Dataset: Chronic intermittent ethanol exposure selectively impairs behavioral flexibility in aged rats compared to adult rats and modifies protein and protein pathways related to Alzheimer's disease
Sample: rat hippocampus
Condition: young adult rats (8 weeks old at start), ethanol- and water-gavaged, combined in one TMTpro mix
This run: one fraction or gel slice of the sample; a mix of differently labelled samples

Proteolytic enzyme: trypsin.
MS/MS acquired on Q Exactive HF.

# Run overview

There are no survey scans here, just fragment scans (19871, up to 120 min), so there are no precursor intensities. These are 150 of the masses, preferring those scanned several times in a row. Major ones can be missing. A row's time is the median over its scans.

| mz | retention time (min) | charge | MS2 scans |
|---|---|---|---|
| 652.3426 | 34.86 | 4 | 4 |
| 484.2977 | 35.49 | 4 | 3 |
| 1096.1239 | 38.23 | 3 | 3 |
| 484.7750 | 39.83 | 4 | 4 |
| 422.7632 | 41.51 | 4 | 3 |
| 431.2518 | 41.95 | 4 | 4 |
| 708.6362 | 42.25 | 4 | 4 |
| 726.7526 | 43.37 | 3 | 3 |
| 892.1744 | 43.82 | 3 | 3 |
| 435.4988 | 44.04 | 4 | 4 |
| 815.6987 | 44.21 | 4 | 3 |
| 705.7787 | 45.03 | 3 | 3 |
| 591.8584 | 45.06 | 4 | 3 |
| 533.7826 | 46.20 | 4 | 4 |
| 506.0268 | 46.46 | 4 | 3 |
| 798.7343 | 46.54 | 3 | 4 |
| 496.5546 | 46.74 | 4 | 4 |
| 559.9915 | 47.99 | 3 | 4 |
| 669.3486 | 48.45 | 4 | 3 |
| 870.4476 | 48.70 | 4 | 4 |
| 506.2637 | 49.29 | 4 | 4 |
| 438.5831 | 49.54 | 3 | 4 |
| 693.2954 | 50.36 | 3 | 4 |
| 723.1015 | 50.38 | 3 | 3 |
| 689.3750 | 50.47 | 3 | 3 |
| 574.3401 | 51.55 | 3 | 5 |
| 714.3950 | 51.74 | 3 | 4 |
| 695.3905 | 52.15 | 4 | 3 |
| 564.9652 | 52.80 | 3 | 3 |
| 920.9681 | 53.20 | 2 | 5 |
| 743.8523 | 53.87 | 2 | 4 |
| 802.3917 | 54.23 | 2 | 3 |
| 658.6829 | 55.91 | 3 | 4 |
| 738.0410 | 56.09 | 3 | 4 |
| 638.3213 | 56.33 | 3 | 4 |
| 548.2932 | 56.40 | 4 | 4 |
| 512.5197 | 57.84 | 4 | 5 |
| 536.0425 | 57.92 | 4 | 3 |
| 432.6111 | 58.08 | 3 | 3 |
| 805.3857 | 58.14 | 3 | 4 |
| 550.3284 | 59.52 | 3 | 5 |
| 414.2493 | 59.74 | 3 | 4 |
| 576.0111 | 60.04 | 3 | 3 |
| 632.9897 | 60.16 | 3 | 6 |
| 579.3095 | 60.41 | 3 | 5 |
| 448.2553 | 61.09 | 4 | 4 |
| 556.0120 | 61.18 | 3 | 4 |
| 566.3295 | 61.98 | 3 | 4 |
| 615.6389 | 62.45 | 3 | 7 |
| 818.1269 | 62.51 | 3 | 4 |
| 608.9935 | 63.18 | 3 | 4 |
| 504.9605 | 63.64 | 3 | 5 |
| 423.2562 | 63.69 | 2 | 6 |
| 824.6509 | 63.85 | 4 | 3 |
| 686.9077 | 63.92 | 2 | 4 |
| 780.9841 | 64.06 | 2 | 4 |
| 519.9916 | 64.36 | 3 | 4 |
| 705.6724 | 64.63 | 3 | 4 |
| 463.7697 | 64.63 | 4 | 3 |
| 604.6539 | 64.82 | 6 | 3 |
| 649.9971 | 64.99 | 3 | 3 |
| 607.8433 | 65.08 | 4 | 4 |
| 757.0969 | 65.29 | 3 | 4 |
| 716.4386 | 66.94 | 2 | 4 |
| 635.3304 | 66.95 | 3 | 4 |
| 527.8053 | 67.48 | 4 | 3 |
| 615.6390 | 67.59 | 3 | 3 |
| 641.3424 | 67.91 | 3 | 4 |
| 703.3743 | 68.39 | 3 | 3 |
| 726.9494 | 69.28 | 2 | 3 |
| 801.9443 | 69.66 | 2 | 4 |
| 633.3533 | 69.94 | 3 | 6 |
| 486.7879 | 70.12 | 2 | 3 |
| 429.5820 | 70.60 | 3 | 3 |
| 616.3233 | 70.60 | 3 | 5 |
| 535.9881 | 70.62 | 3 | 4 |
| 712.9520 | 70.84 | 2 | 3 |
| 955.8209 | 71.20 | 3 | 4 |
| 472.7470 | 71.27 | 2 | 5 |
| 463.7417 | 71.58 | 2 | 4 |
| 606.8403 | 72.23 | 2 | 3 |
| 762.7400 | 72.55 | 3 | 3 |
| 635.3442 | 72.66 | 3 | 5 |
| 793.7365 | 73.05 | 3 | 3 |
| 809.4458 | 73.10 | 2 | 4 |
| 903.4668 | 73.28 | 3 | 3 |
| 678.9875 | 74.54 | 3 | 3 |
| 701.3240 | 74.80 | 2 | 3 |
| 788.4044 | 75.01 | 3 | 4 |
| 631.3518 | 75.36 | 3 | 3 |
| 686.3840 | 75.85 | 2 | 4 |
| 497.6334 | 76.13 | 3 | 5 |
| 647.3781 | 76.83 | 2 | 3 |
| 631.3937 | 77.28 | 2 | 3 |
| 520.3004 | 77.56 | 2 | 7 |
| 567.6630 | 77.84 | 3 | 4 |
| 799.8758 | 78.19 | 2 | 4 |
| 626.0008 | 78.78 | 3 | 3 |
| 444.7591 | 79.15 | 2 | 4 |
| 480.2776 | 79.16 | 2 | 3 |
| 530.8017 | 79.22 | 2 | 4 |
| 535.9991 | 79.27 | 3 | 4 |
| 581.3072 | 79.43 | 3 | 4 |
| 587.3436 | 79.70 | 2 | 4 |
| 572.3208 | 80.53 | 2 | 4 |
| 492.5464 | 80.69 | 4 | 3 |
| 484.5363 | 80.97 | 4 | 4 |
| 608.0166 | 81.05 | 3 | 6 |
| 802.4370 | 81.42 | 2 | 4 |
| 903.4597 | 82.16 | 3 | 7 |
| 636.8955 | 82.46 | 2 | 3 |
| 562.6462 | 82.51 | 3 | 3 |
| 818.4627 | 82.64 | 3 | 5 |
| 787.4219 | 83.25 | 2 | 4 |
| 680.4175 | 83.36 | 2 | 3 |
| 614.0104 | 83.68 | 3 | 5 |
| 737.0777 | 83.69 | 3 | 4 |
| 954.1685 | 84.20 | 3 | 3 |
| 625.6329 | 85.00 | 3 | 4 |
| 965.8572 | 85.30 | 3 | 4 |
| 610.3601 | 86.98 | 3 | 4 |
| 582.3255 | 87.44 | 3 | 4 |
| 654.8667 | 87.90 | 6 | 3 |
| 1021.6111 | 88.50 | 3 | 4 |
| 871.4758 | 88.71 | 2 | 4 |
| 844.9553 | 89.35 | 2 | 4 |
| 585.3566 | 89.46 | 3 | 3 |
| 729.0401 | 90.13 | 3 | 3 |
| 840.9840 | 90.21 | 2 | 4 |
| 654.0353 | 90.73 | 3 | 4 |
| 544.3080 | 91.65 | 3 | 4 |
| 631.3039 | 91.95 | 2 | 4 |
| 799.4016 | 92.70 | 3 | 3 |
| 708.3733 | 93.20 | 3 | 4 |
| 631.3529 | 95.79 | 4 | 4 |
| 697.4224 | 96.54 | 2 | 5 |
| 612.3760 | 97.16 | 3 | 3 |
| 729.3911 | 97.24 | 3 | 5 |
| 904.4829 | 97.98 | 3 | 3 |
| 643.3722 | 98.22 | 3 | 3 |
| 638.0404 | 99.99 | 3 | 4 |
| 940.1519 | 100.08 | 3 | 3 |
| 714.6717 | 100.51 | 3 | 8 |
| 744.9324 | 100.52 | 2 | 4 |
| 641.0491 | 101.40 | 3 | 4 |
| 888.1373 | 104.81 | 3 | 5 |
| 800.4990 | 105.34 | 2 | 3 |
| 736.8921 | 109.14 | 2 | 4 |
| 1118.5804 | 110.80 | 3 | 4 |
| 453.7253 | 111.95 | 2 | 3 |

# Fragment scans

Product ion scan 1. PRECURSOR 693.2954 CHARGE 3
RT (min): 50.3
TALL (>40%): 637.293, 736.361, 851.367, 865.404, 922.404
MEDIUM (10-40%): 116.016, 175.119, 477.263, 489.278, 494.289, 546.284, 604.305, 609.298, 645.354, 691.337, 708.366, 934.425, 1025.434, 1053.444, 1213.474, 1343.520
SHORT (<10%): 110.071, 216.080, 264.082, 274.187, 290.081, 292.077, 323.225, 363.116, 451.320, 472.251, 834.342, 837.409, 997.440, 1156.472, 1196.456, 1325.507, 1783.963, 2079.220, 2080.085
First choice: [+304.2071]-GDC[+57.0215]VEC[+57.0215]MAC[+57.0215]SDNTVR
Estimated probability: 99%
Other candidates: n/a
Source protein: Mannose-6-phosphate isomerase (Mpi, Q68FX1)
Explained peaks: 175.119 y1, 274.187 y2, 489.278 y4, 604.305 y5, 691.337 y6, 851.367 y7, 922.404 y8, 1053.444 y9, 1213.474 y10, 477.263 b2, 637.293 b3, 736.361 b4, 865.404 b5, 1025.434 b6, 1156.472 b7, 472.251 y4-NH3, 834.342 y7-NH3, 1196.456 y10-NH3, 609.298 a3, 708.366 a4, 837.409 a5, 997.440 a6, 264.082 internal C[+57.0215]M-CO, 290.081 internal EC[+57.0215], 292.077 internal C[+57.0215]M, 363.116 internal C[+57.0215]MA

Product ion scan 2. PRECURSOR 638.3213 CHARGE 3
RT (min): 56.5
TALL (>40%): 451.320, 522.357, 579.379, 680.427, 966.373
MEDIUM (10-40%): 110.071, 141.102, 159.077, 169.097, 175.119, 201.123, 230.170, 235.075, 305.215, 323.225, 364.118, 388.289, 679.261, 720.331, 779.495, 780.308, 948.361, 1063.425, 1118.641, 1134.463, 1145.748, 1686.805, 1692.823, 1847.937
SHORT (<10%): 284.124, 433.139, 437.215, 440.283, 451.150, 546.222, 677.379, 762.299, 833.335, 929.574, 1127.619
First choice: M[+15.9949]SESLDTADPAVTGAK[+304.2071]
Estimated probability: 99%
Other candidates: n/a
Source protein: Ras-related protein Rab-3A (Rab3a, P63012)
Explained peaks: 451.320 y1, 522.357 y2, 579.379 y3, 680.427 y4, 779.495 y5, 235.075 b2, 364.118 b3, 451.150 b4, 679.261 b6, 780.308 b7, 966.373 b9, 1063.425 b10, 1134.463 b11, 929.574 y7-H2O, 433.139 b4-H2O, 546.222 b5-H2O, 762.299 b7-H2O, 833.335 b8-H2O, 948.361 b9-H2O, 141.102 internal PA-CO, 159.077 internal TG, 169.097 internal PA, 201.123 internal SL, 284.124 internal ADP, 305.215 whole tag

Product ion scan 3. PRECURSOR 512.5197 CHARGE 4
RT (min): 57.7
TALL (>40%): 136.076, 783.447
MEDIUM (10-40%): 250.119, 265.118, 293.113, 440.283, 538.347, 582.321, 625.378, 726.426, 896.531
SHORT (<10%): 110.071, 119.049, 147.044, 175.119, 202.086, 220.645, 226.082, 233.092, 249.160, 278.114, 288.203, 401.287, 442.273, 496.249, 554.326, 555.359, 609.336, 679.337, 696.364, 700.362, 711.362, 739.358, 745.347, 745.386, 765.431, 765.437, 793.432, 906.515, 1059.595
First choice: [+304.2071]-YENYNYLGTSHLLR
Estimated probability: 98%
Other candidates: n/a
Source protein: Cytochrome b-c1 complex subunit 2, mitochondrial (Uqcrc2, P32551)
Explained peaks: 175.119 y1, 288.203 y2, 401.287 y3, 538.347 y4, 625.378 y5, 726.426 y6, 783.447 y7, 896.531 y8, 1059.595 y9, 711.362 b3, 765.437 y7-H2O, 440.283 a1, 250.119 internal NY-CO, 278.114 internal NY, 110.071 imm H, 136.076 imm Y

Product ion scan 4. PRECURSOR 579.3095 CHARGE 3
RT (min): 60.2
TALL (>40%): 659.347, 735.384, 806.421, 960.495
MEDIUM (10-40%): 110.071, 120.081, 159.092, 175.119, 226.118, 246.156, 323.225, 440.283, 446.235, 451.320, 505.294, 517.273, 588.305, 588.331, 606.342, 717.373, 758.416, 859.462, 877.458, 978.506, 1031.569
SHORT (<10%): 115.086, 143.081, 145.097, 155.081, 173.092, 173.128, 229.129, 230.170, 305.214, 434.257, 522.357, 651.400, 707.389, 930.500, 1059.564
First choice: [+304.2071]-EATEAATVAAAAEAR
Estimated probability: 99%
Other candidates: n/a
Source protein: Synaptic vesicle membrane protein VAT-1 homolog (Vat1, Q3MIE4)
Explained peaks: 175.119 y1, 246.156 y2, 446.235 y4, 517.273 y5, 588.305 y6, 659.347 y7, 758.416 y8, 859.462 y9, 930.500 y10, 434.257 b1, 505.294 b2, 606.342 b3, 735.384 b4, 806.421 b5, 877.458 b6, 978.506 b7, 229.129 y2-NH3, 588.331 b3-H2O, 717.373 b4-H2O, 960.495 b7-H2O, 1059.564 b8-H2O, 707.389 a4, 115.086 internal AA-CO, 143.081 internal AA, 145.097 internal AT-CO, 155.081 internal AT-H2O, 173.092 internal AT, 305.214 whole tag

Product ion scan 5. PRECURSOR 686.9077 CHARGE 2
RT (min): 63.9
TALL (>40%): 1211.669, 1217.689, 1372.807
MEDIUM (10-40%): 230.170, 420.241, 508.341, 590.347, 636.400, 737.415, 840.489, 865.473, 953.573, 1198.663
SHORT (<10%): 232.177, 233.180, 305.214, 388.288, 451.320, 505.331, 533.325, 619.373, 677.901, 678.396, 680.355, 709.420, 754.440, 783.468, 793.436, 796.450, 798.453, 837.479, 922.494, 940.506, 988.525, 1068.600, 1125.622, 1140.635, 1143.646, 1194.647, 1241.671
First choice: [+304.2071]-DLGFQGK[+304.2071]
Estimated probability: 99%
Other candidates: n/a
Source protein: Microtubule-associated protein 1A (Map1a, P34926)
Explained peaks: 451.320 y1, 508.341 y2, 636.400 y3, 783.468 y4, 840.489 y5, 953.573 y6, 420.241 b1, 533.325 b2, 590.347 b3, 737.415 b4, 865.473 b5, 922.494 b6, 619.373 y3-NH3, 505.331 a2, 709.420 a4, 837.479 a5, 677.901 p-H2O++, 678.396 p-NH3++, 1372.807 p, 305.214 whole tag

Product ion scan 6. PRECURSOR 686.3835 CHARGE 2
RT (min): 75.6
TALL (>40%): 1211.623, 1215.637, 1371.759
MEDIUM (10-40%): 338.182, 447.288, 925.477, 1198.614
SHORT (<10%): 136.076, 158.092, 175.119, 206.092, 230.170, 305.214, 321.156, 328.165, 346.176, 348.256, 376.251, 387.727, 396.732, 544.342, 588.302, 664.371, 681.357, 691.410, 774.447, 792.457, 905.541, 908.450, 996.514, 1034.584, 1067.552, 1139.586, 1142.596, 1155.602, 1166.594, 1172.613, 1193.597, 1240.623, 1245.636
First choice: [+304.2071]-AAPFTLEYR
Estimated probability: 99%
Other candidates: n/a
Source protein: inorganic diphosphatase (Ppa1, Q499R7)
Explained peaks: 175.119 y1, 338.182 y2, 681.357 y5, 925.477 y7, 996.514 y8, 376.251 b1, 447.288 b2, 544.342 b3, 691.410 b4, 792.457 b5, 905.541 b6, 1034.584 b7, 158.092 y1-NH3, 321.156 y2-NH3, 908.450 y7-NH3, 774.447 b5-H2O, 348.256 a1, 1371.759 p, 328.165 internal PFT-H2O, 346.176 internal PFT, 588.302 internal PFTLE, 136.076 imm Y, 305.214 whole tag

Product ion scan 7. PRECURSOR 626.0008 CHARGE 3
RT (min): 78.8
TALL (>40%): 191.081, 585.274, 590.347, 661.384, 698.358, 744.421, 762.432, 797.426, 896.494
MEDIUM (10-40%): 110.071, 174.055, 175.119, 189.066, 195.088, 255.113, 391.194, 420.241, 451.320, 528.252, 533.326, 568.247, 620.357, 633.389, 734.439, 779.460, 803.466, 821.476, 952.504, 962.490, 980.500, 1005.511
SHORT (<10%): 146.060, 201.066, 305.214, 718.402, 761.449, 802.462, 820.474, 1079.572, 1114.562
First choice: [+304.2071]-DLGATW[+31.9898]VVLGHSER
Estimated probability: 90%
Other candidates: n/a
Source protein: Triosephosphate isomerase (Tpi1, P48500)
Explained peaks: 175.119 y1, 391.194 y3, 528.252 y4, 585.274 y5, 698.358 y6, 797.426 y7, 896.494 y8, 1114.562 y9, 420.241 b1, 533.326 b2, 590.347 b3, 661.384 b4, 762.432 b5, 980.500 b6, 1079.572 b7, 568.247 y5-NH3, 744.421 b5-H2O, 962.490 b6-H2O, 633.389 a4, 734.439 a5, 952.504 a6, 195.088 internal GH, 110.071 imm H, 305.214 whole tag

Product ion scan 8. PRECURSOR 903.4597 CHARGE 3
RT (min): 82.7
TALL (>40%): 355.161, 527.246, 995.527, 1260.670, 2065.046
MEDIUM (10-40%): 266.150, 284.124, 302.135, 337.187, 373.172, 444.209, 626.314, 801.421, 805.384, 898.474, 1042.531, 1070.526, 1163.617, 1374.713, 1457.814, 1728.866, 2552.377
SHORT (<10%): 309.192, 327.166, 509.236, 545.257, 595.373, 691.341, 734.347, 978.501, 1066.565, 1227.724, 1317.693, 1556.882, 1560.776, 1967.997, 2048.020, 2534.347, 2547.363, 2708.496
First choice: [+42.0106]-SATAATVPPAAPAGEGGPPAPPPNLTSNR
Estimated probability: 99%
Other candidates: n/a
Source protein: Vesicle-associated membrane protein 2 (Vamp2, P63045)
Explained peaks: 801.421 y7, 898.474 y8, 995.527 y9, 1066.565 y10, 1163.617 y11, 1260.670 y12, 1317.693 y13, 1374.713 y14, 1560.776 y16, 1728.866 y18, 1967.997 y21, 2065.046 y22, 302.135 b3, 373.172 b4, 444.209 b5, 545.257 b6, 978.501 y9-NH3, 2048.020 y22-NH3, 284.124 b3-H2O, 355.161 b4-H2O, 527.246 b6-H2O, 626.314 b7-H2O, 266.150 internal PPA, 337.187 internal PPAA

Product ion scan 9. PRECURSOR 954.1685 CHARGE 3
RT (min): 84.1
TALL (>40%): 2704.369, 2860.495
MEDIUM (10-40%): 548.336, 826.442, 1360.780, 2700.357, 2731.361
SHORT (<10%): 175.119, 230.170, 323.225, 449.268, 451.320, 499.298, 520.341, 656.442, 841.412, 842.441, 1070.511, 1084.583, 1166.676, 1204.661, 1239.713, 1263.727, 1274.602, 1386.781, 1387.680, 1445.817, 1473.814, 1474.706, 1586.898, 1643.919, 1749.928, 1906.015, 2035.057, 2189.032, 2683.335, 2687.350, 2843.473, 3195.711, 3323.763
First choice: [+304.2071]-VLRPPGGGSNFSLGFDEPTEQPVR
Estimated probability: 90%
Other candidates: n/a
Source protein: Jupiter microtubule associated homolog 1 (Jpt1, Q6AXU6)
Explained peaks: 175.119 y1, 499.298 y4, 826.442 y7, 1070.511 y9, 1274.602 y11, 1387.680 y12, 1474.706 y13, 1239.713 b10, 1386.781 b11, 1473.814 b12, 1586.898 b13, 1643.919 b14, 1906.015 b16, 2035.057 b17, 656.442 b3-NH3, 1445.817 a12, 2860.495 p
Likely co-fragmented peptide: [+304.2071]-GSVPPPLDQYVK[+304.2071]/2 at m/z 954.56, with 449.268 b2, 451.320 y1, 548.336 b3, 1166.676 y7, 1263.727 y8, 1360.780 y9

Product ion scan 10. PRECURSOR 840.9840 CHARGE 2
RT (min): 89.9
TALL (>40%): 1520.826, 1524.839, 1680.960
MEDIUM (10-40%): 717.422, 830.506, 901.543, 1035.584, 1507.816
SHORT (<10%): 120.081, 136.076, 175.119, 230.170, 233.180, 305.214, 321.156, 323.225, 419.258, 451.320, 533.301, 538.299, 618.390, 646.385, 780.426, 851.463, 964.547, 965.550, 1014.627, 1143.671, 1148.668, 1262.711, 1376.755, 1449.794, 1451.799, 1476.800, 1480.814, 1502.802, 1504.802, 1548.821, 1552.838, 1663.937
First choice: [+304.2071]-NNIALALEVTYR
Estimated probability: 99%
Other candidates: n/a
Source protein: ATP synthase peripheral stalk subunit b, mitochondrial (Atp5pb, P19511)
Explained peaks: 175.119 y1, 538.299 y4, 780.426 y6, 851.463 y7, 964.547 y8, 1035.584 y9, 1148.668 y10, 1262.711 y11, 419.258 b1, 533.301 b2, 646.385 b3, 717.422 b4, 830.506 b5, 901.543 b6, 1014.627 b7, 1143.671 b8, 321.156 y2-NH3, 618.390 a3, 1680.960 p, 136.076 imm Y, 305.214 whole tag

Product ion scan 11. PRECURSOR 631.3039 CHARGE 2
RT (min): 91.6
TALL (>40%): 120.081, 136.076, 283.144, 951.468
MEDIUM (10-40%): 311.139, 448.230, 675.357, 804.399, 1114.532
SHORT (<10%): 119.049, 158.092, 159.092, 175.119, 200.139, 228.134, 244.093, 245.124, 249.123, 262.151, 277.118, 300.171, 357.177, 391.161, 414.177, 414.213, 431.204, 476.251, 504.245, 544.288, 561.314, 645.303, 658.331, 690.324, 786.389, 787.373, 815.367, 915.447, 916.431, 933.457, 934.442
First choice: FYFENLWSR
Estimated probability: 99%
Other candidates: n/a
Source protein: Calcium/calmodulin-dependent protein kinase type II subunit alpha (Camk2a, P11275)
Explained peaks: 175.119 y1, 262.151 y2, 448.230 y3, 561.314 y4, 675.357 y5, 804.399 y6, 951.468 y7, 1114.532 y8, 311.139 b2, 158.092 y1-NH3, 245.124 y2-NH3, 431.204 y3-NH3, 544.288 y4-NH3, 658.331 y5-NH3, 786.389 y6-H2O, 787.373 y6-NH3, 933.457 y7-H2O, 934.442 y7-NH3, 283.144 a2, 200.139 internal NL-CO, 228.134 internal NL, 244.093 internal EN, 249.123 internal FE-CO, 277.118 internal FE, 300.171 internal LW, 357.177 internal ENL, 391.161 internal FEN, 414.213 internal NLW, 504.245 internal FENL, 120.081 imm F, 136.076 imm Y, 159.092 imm W

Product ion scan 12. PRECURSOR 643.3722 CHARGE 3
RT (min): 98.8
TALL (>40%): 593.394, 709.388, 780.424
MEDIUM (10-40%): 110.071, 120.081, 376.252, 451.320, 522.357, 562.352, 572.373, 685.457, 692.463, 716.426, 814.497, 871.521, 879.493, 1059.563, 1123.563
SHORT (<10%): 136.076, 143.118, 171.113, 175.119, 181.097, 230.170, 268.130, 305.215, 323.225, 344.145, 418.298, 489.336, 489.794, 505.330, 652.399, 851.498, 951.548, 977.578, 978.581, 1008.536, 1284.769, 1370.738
First choice: [+304.2071]-SLGM[+15.9949]AVEDLVAAK[+304.2071]
Estimated probability: 99%
Other candidates: n/a
Source protein: Ketimine reductase mu-crystallin (Crym, Q9QYU4)
Explained peaks: 451.320 y1, 522.357 y2, 593.394 y3, 692.463 y4, 505.330 b2, 562.352 b3, 709.388 b4, 780.424 b5, 879.493 b6, 1008.536 b7, 1123.563 b8, 716.426 b5-CH4SO, 1059.563 b8-CH4SO, 851.498 a6, 143.118 internal LG-CO, 171.113 internal LG, 344.145 internal VED, 305.215 whole tag

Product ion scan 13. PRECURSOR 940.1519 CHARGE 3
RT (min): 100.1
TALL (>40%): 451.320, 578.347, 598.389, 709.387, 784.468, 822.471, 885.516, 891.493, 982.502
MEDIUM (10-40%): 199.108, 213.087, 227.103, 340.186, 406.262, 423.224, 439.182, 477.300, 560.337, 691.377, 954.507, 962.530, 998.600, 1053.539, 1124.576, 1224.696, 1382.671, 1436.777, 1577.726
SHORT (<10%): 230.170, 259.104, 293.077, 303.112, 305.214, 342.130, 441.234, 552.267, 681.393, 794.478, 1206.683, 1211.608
First choice: [+304.2071]-TATMLC[+57.0215]AASGNPDPEITWFK[+304.2071]
Estimated probability: 99%
Other candidates: n/a
Source protein: Receptor-type tyrosine-protein phosphatase S (Ptprs, Q64605)
Explained peaks: 451.320 y1, 598.389 y2, 784.468 y3, 885.516 y4, 998.600 y5, 1224.696 y7, 1436.777 y9, 406.262 b1, 477.300 b2, 578.347 b3, 709.387 b4, 822.471 b5, 982.502 b6, 1053.539 b7, 1124.576 b8, 1211.608 b9, 1382.671 b11, 1206.683 y7-H2O, 560.337 b3-H2O, 691.377 b4-H2O, 1577.726 b13-NH3, 681.393 a4, 794.478 a5, 954.507 a6, 199.108 internal PE-CO, 213.087 internal PD, 227.103 internal PE, 259.104 internal SGN, 303.112 internal C[+57.0215]AA, 340.186 internal PEI, 342.130 internal DPE, 439.182 internal PDPE, 441.234 internal PEIT, 552.267 internal PDPEI, 305.214 whole tag

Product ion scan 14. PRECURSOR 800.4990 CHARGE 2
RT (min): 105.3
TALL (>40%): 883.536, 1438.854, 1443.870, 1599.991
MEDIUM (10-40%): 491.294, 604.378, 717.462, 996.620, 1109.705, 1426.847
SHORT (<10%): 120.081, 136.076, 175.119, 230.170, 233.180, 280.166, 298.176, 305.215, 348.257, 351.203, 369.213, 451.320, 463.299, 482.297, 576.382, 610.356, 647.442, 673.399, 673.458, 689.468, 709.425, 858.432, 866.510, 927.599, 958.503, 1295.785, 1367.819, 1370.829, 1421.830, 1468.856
First choice: [+304.2071]-WLIPISALQVR
Estimated probability: 99%
Other candidates: n/a
Source protein: TIAM Rac1 associated GEF 2 (Tiam2, D3ZMS5)
Explained peaks: 175.119 y1, 673.399 y6, 883.536 y8, 996.620 y9, 1109.705 y10, 491.294 b1, 604.378 b2, 717.462 b3, 927.599 b5, 866.510 y8-NH3, 463.299 a1, 576.382 a2, 689.468 a3, 1599.991 p, 280.166 internal PIS-H2O, 298.176 internal PIS, 369.213 internal PISA, 482.297 internal PISAL, 610.356 internal PISALQ, 305.215 whole tag

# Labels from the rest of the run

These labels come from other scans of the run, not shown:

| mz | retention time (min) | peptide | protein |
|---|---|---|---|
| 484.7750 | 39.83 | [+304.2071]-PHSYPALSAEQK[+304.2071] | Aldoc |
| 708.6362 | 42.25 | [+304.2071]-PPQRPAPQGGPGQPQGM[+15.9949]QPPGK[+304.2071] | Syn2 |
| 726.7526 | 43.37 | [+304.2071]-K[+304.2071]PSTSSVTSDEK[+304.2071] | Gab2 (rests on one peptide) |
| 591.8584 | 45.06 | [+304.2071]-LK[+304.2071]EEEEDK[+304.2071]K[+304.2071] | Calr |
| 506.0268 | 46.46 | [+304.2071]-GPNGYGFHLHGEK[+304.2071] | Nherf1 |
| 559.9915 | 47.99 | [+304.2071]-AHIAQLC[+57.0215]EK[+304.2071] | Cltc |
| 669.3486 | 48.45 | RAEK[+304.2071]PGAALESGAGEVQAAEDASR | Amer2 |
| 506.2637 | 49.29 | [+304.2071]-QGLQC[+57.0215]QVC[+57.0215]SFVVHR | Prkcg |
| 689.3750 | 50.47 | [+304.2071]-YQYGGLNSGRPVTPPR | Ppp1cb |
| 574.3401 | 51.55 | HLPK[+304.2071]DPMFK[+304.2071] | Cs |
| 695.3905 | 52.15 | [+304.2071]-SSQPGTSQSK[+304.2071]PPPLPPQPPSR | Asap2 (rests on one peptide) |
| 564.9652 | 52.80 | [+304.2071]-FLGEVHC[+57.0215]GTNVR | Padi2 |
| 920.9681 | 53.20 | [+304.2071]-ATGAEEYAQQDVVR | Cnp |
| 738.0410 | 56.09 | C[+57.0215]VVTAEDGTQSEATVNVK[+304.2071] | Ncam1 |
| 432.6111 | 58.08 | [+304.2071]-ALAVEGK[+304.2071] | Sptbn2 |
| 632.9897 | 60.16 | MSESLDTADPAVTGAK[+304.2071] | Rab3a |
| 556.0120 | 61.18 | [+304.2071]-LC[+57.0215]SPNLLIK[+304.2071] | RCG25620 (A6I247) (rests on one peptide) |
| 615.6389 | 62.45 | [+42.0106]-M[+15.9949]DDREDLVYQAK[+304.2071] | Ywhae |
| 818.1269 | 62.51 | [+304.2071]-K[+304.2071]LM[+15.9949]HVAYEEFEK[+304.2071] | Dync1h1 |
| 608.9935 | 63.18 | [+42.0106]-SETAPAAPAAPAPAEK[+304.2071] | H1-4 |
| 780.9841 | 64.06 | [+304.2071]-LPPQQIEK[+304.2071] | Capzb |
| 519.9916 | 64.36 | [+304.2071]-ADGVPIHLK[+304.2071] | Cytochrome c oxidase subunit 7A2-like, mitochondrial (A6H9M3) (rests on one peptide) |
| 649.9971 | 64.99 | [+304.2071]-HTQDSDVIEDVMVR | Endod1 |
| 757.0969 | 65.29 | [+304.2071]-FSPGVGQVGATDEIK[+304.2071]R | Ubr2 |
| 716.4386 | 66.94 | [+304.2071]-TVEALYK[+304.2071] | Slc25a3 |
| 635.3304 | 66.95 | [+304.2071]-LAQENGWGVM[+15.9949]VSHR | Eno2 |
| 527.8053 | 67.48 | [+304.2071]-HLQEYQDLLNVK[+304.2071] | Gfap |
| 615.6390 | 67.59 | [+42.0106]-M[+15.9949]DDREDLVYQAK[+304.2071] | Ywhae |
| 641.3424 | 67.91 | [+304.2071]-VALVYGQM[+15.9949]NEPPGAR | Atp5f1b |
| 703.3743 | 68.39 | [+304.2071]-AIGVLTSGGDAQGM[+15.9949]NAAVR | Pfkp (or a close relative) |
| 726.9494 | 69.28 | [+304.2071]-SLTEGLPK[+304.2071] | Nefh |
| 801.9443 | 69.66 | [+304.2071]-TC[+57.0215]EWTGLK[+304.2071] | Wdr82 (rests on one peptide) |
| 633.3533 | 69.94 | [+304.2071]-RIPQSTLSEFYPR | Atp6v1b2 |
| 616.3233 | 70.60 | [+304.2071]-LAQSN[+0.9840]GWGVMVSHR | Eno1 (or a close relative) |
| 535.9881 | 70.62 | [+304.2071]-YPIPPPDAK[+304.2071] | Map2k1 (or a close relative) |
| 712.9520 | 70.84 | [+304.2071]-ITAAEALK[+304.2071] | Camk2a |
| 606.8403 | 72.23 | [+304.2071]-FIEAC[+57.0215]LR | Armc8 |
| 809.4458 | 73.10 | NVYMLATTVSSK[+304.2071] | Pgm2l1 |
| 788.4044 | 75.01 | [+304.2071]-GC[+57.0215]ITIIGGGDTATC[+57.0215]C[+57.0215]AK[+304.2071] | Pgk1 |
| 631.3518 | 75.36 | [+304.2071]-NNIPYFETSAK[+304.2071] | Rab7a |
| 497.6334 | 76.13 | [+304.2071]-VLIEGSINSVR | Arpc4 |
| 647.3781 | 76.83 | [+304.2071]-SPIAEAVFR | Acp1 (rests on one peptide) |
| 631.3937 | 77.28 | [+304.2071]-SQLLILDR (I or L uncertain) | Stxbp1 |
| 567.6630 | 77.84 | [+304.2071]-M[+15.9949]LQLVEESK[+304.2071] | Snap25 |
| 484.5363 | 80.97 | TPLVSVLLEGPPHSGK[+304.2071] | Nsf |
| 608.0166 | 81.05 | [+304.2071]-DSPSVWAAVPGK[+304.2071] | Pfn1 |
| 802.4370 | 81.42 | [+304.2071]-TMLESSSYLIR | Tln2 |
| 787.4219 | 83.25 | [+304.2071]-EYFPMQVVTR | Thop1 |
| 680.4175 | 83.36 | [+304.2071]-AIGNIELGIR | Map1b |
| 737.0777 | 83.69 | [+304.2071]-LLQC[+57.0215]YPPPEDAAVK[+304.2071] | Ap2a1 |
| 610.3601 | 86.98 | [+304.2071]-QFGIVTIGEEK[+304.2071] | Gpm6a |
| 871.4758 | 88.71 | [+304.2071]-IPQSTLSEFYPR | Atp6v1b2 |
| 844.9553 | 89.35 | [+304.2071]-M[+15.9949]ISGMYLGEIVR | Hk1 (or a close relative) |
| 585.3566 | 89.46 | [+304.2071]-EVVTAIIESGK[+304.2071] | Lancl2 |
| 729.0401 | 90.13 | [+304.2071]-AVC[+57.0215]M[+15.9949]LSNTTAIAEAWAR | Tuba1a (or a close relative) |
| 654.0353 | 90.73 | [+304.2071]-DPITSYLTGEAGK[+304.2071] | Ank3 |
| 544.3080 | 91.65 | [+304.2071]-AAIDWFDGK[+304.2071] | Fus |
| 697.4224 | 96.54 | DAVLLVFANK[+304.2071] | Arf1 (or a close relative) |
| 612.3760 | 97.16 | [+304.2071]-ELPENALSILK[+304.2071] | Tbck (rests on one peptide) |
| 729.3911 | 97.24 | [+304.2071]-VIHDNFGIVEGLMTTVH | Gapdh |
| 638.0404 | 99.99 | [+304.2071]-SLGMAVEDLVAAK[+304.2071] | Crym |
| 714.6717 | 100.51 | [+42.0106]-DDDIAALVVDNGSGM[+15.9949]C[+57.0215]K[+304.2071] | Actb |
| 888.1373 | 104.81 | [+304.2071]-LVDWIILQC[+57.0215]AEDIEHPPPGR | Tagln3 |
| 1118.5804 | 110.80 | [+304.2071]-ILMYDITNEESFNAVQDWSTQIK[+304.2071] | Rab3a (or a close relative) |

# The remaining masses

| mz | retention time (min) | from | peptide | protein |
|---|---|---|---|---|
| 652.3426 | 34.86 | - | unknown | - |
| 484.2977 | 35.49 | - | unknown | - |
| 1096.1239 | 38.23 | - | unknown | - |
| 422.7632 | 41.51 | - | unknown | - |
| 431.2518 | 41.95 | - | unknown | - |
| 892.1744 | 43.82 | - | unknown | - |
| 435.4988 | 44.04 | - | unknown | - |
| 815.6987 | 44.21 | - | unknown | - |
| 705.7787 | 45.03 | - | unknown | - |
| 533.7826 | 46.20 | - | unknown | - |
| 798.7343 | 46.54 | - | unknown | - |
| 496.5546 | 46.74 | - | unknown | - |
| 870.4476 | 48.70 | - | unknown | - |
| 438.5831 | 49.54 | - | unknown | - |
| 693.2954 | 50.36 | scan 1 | [+304.2071]-GDC[+57.0215]VEC[+57.0215]MAC[+57.0215]SDNTVR | Mpi |
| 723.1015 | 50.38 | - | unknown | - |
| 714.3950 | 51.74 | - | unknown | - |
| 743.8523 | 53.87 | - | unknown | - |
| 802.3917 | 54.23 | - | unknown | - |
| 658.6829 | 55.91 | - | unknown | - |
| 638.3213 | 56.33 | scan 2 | M[+15.9949]SESLDTADPAVTGAK[+304.2071] | Rab3a |
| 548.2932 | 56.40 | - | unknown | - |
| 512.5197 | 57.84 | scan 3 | [+304.2071]-YENYNYLGTSHLLR | Uqcrc2 |
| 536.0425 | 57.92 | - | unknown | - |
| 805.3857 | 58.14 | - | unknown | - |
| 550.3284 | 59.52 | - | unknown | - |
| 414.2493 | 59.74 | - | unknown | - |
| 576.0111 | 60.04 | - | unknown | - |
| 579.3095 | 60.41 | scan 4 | [+304.2071]-EATEAATVAAAAEAR | Vat1 |
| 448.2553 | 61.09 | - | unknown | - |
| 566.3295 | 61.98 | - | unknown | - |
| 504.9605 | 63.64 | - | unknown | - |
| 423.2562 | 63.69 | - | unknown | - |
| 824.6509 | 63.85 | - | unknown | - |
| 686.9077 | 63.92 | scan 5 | [+304.2071]-DLGFQGK[+304.2071] | Map1a |
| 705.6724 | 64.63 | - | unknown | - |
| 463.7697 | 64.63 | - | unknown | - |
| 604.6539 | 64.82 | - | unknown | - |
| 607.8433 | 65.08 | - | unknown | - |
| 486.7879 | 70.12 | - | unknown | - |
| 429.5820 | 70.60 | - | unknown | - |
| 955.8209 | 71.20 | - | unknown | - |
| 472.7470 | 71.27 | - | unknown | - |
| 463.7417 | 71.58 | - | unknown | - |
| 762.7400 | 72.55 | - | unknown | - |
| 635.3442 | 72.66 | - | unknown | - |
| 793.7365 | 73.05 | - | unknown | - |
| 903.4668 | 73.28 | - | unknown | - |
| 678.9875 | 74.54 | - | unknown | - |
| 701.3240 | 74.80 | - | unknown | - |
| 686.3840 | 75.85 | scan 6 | [+304.2071]-AAPFTLEYR | Ppa1 |
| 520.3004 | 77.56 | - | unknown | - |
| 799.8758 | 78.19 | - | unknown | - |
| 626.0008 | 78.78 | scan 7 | [+304.2071]-DLGATW[+31.9898]VVLGHSER | Tpi1 |
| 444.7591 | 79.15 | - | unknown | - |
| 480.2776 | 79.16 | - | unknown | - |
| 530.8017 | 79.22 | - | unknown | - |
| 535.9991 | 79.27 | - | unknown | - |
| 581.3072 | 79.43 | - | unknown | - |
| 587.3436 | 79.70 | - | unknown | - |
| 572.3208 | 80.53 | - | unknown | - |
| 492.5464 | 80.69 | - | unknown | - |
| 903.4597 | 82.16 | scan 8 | [+42.0106]-SATAATVPPAAPAGEGGPPAPPPNLTSNR | Vamp2 |
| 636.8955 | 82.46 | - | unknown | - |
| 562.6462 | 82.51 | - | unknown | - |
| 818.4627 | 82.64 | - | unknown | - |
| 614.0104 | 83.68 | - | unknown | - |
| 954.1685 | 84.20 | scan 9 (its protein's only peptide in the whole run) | [+304.2071]-VLRPPGGGSNFSLGFDEPTEQPVR | Jpt1 (rests on one peptide) |
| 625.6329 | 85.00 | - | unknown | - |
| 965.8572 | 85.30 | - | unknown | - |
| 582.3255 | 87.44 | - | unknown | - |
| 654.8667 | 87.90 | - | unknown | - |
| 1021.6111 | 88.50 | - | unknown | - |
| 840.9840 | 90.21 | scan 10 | [+304.2071]-NNIALALEVTYR | Atp5pb |
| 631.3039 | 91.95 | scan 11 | FYFENLWSR | Camk2a |
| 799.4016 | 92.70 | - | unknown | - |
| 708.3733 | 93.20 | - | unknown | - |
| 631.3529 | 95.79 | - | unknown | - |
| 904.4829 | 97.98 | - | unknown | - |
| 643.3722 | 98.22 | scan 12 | [+304.2071]-SLGM[+15.9949]AVEDLVAAK[+304.2071] | Crym |
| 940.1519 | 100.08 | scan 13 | [+304.2071]-TATMLC[+57.0215]AASGNPDPEITWFK[+304.2071] | Ptprs |
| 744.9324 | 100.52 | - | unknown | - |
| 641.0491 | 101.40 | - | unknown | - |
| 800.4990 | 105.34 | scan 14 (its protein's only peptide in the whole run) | [+304.2071]-WLIPISALQVR | Tiam2 (rests on one peptide) |
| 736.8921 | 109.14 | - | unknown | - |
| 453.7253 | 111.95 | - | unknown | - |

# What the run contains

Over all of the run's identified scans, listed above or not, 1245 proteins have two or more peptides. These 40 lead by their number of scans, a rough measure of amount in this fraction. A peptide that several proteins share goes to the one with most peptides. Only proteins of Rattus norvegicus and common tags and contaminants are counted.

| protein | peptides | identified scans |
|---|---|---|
| Tubulin alpha-1A chain (Tuba1a, P68370) (or a close relative) | 26 | 77 |
| Actin, cytoplasmic 1 (Actb, P60711) | 12 | 69 |
| Tubulin beta-2A chain (Tubb2a, P85108) (or a close relative) | 21 | 62 |
| Gamma-enolase (Eno2, P07323) | 11 | 51 |
| Glyceraldehyde-3-phosphate dehydrogenase (Gapdh, P04797) | 11 | 50 |
| Cytoplasmic dynein 1 heavy chain 1 (Dync1h1, P38650) | 38 | 49 |
| Hemoglobin subunit alpha-1/2 (Hba1, P01946) | 9 | 46 |
| Calmodulin-1 (Calm1, P0DP29) | 6 | 44 |
| 14-3-3 protein epsilon (Ywhae, P62260) | 6 | 41 |
| Clathrin heavy chain 1 (Cltc, P11442) | 22 | 39 |
| Myelin basic protein (Mbp, P02688) | 7 | 39 |
| Heat shock cognate 71 kDa protein (Hspa8, P63018) | 13 | 36 |
| Spectrin beta chain (Sptbn1, A6JQC5) | 19 | 35 |
| Microtubule-associated protein 1A (Map1a, P34926) | 21 | 33 |
| ATP synthase F(1) complex catalytic subunit beta, mitochondrial (Atp5f1b, P10719) | 18 | 33 |
| Spectrin alpha chain, non-erythrocytic 1 (Sptan1, P16086) | 25 | 31 |
| 2',3'-cyclic-nucleotide 3'-phosphodiesterase (Cnp, P13233) | 12 | 31 |
| Pyruvate kinase PKM (Pkm, P11980) | 11 | 31 |
| Synapsin-1 (Syn1, P09951) | 9 | 31 |
| Alpha-enolase (Eno1, P04764) | 6 | 30 |
| Phosphoglycerate kinase 1 (Pgk1, P16617) | 12 | 29 |
| V-type proton ATPase subunit B, brain isoform (Atp6v1b2, P62815) | 12 | 29 |
| Synapsin-2 (Syn2, Q63537) | 10 | 29 |
| Spectrin beta chain, non-erythrocytic 2 (Sptbn2, Q9QWN8) | 19 | 27 |
| Vesicle-fusing ATPase (Nsf, Q9QUL6) | 16 | 27 |
| Hemoglobin subunit beta-1 (Hbb, P02091) | 13 | 26 |
| Myelin proteolipid protein (Plp1, P60203) | 6 | 26 |
| ADP/ATP translocase 1 (Slc25a4, Q05962) | 9 | 25 |
| Neural cell adhesion molecule 1 (Ncam1, P13596) | 9 | 25 |
| Creatine kinase B-type (Ckb, P07335) | 8 | 25 |
| Microtubule-associated protein 2 (Map2, P15146) | 18 | 24 |
| Neurofilament medium polypeptide (Nefm, P12839) | 17 | 24 |
| Brain acid soluble protein 1 (Basp1, Q05175) | 5 | 24 |
| Fructose-bisphosphate aldolase A (Aldoa, P05065) | 9 | 23 |
| Ras-related protein Rab-3A (Rab3a, P63012) | 8 | 23 |
| Calcium/calmodulin-dependent protein kinase type II subunit alpha (Camk2a, P11275) | 16 | 21 |
| Solute carrier family 25 member 3 (Slc25a3, P16036) | 7 | 21 |
| Microtubule-associated protein 1B (Map1b, P15205) | 15 | 20 |
| Rab GDP dissociation inhibitor alpha (Gdi1, P50398) | 13 | 20 |
| ATP-dependent 6-phosphofructokinase, platelet type (Pfkp, P47860) | 7 | 20 |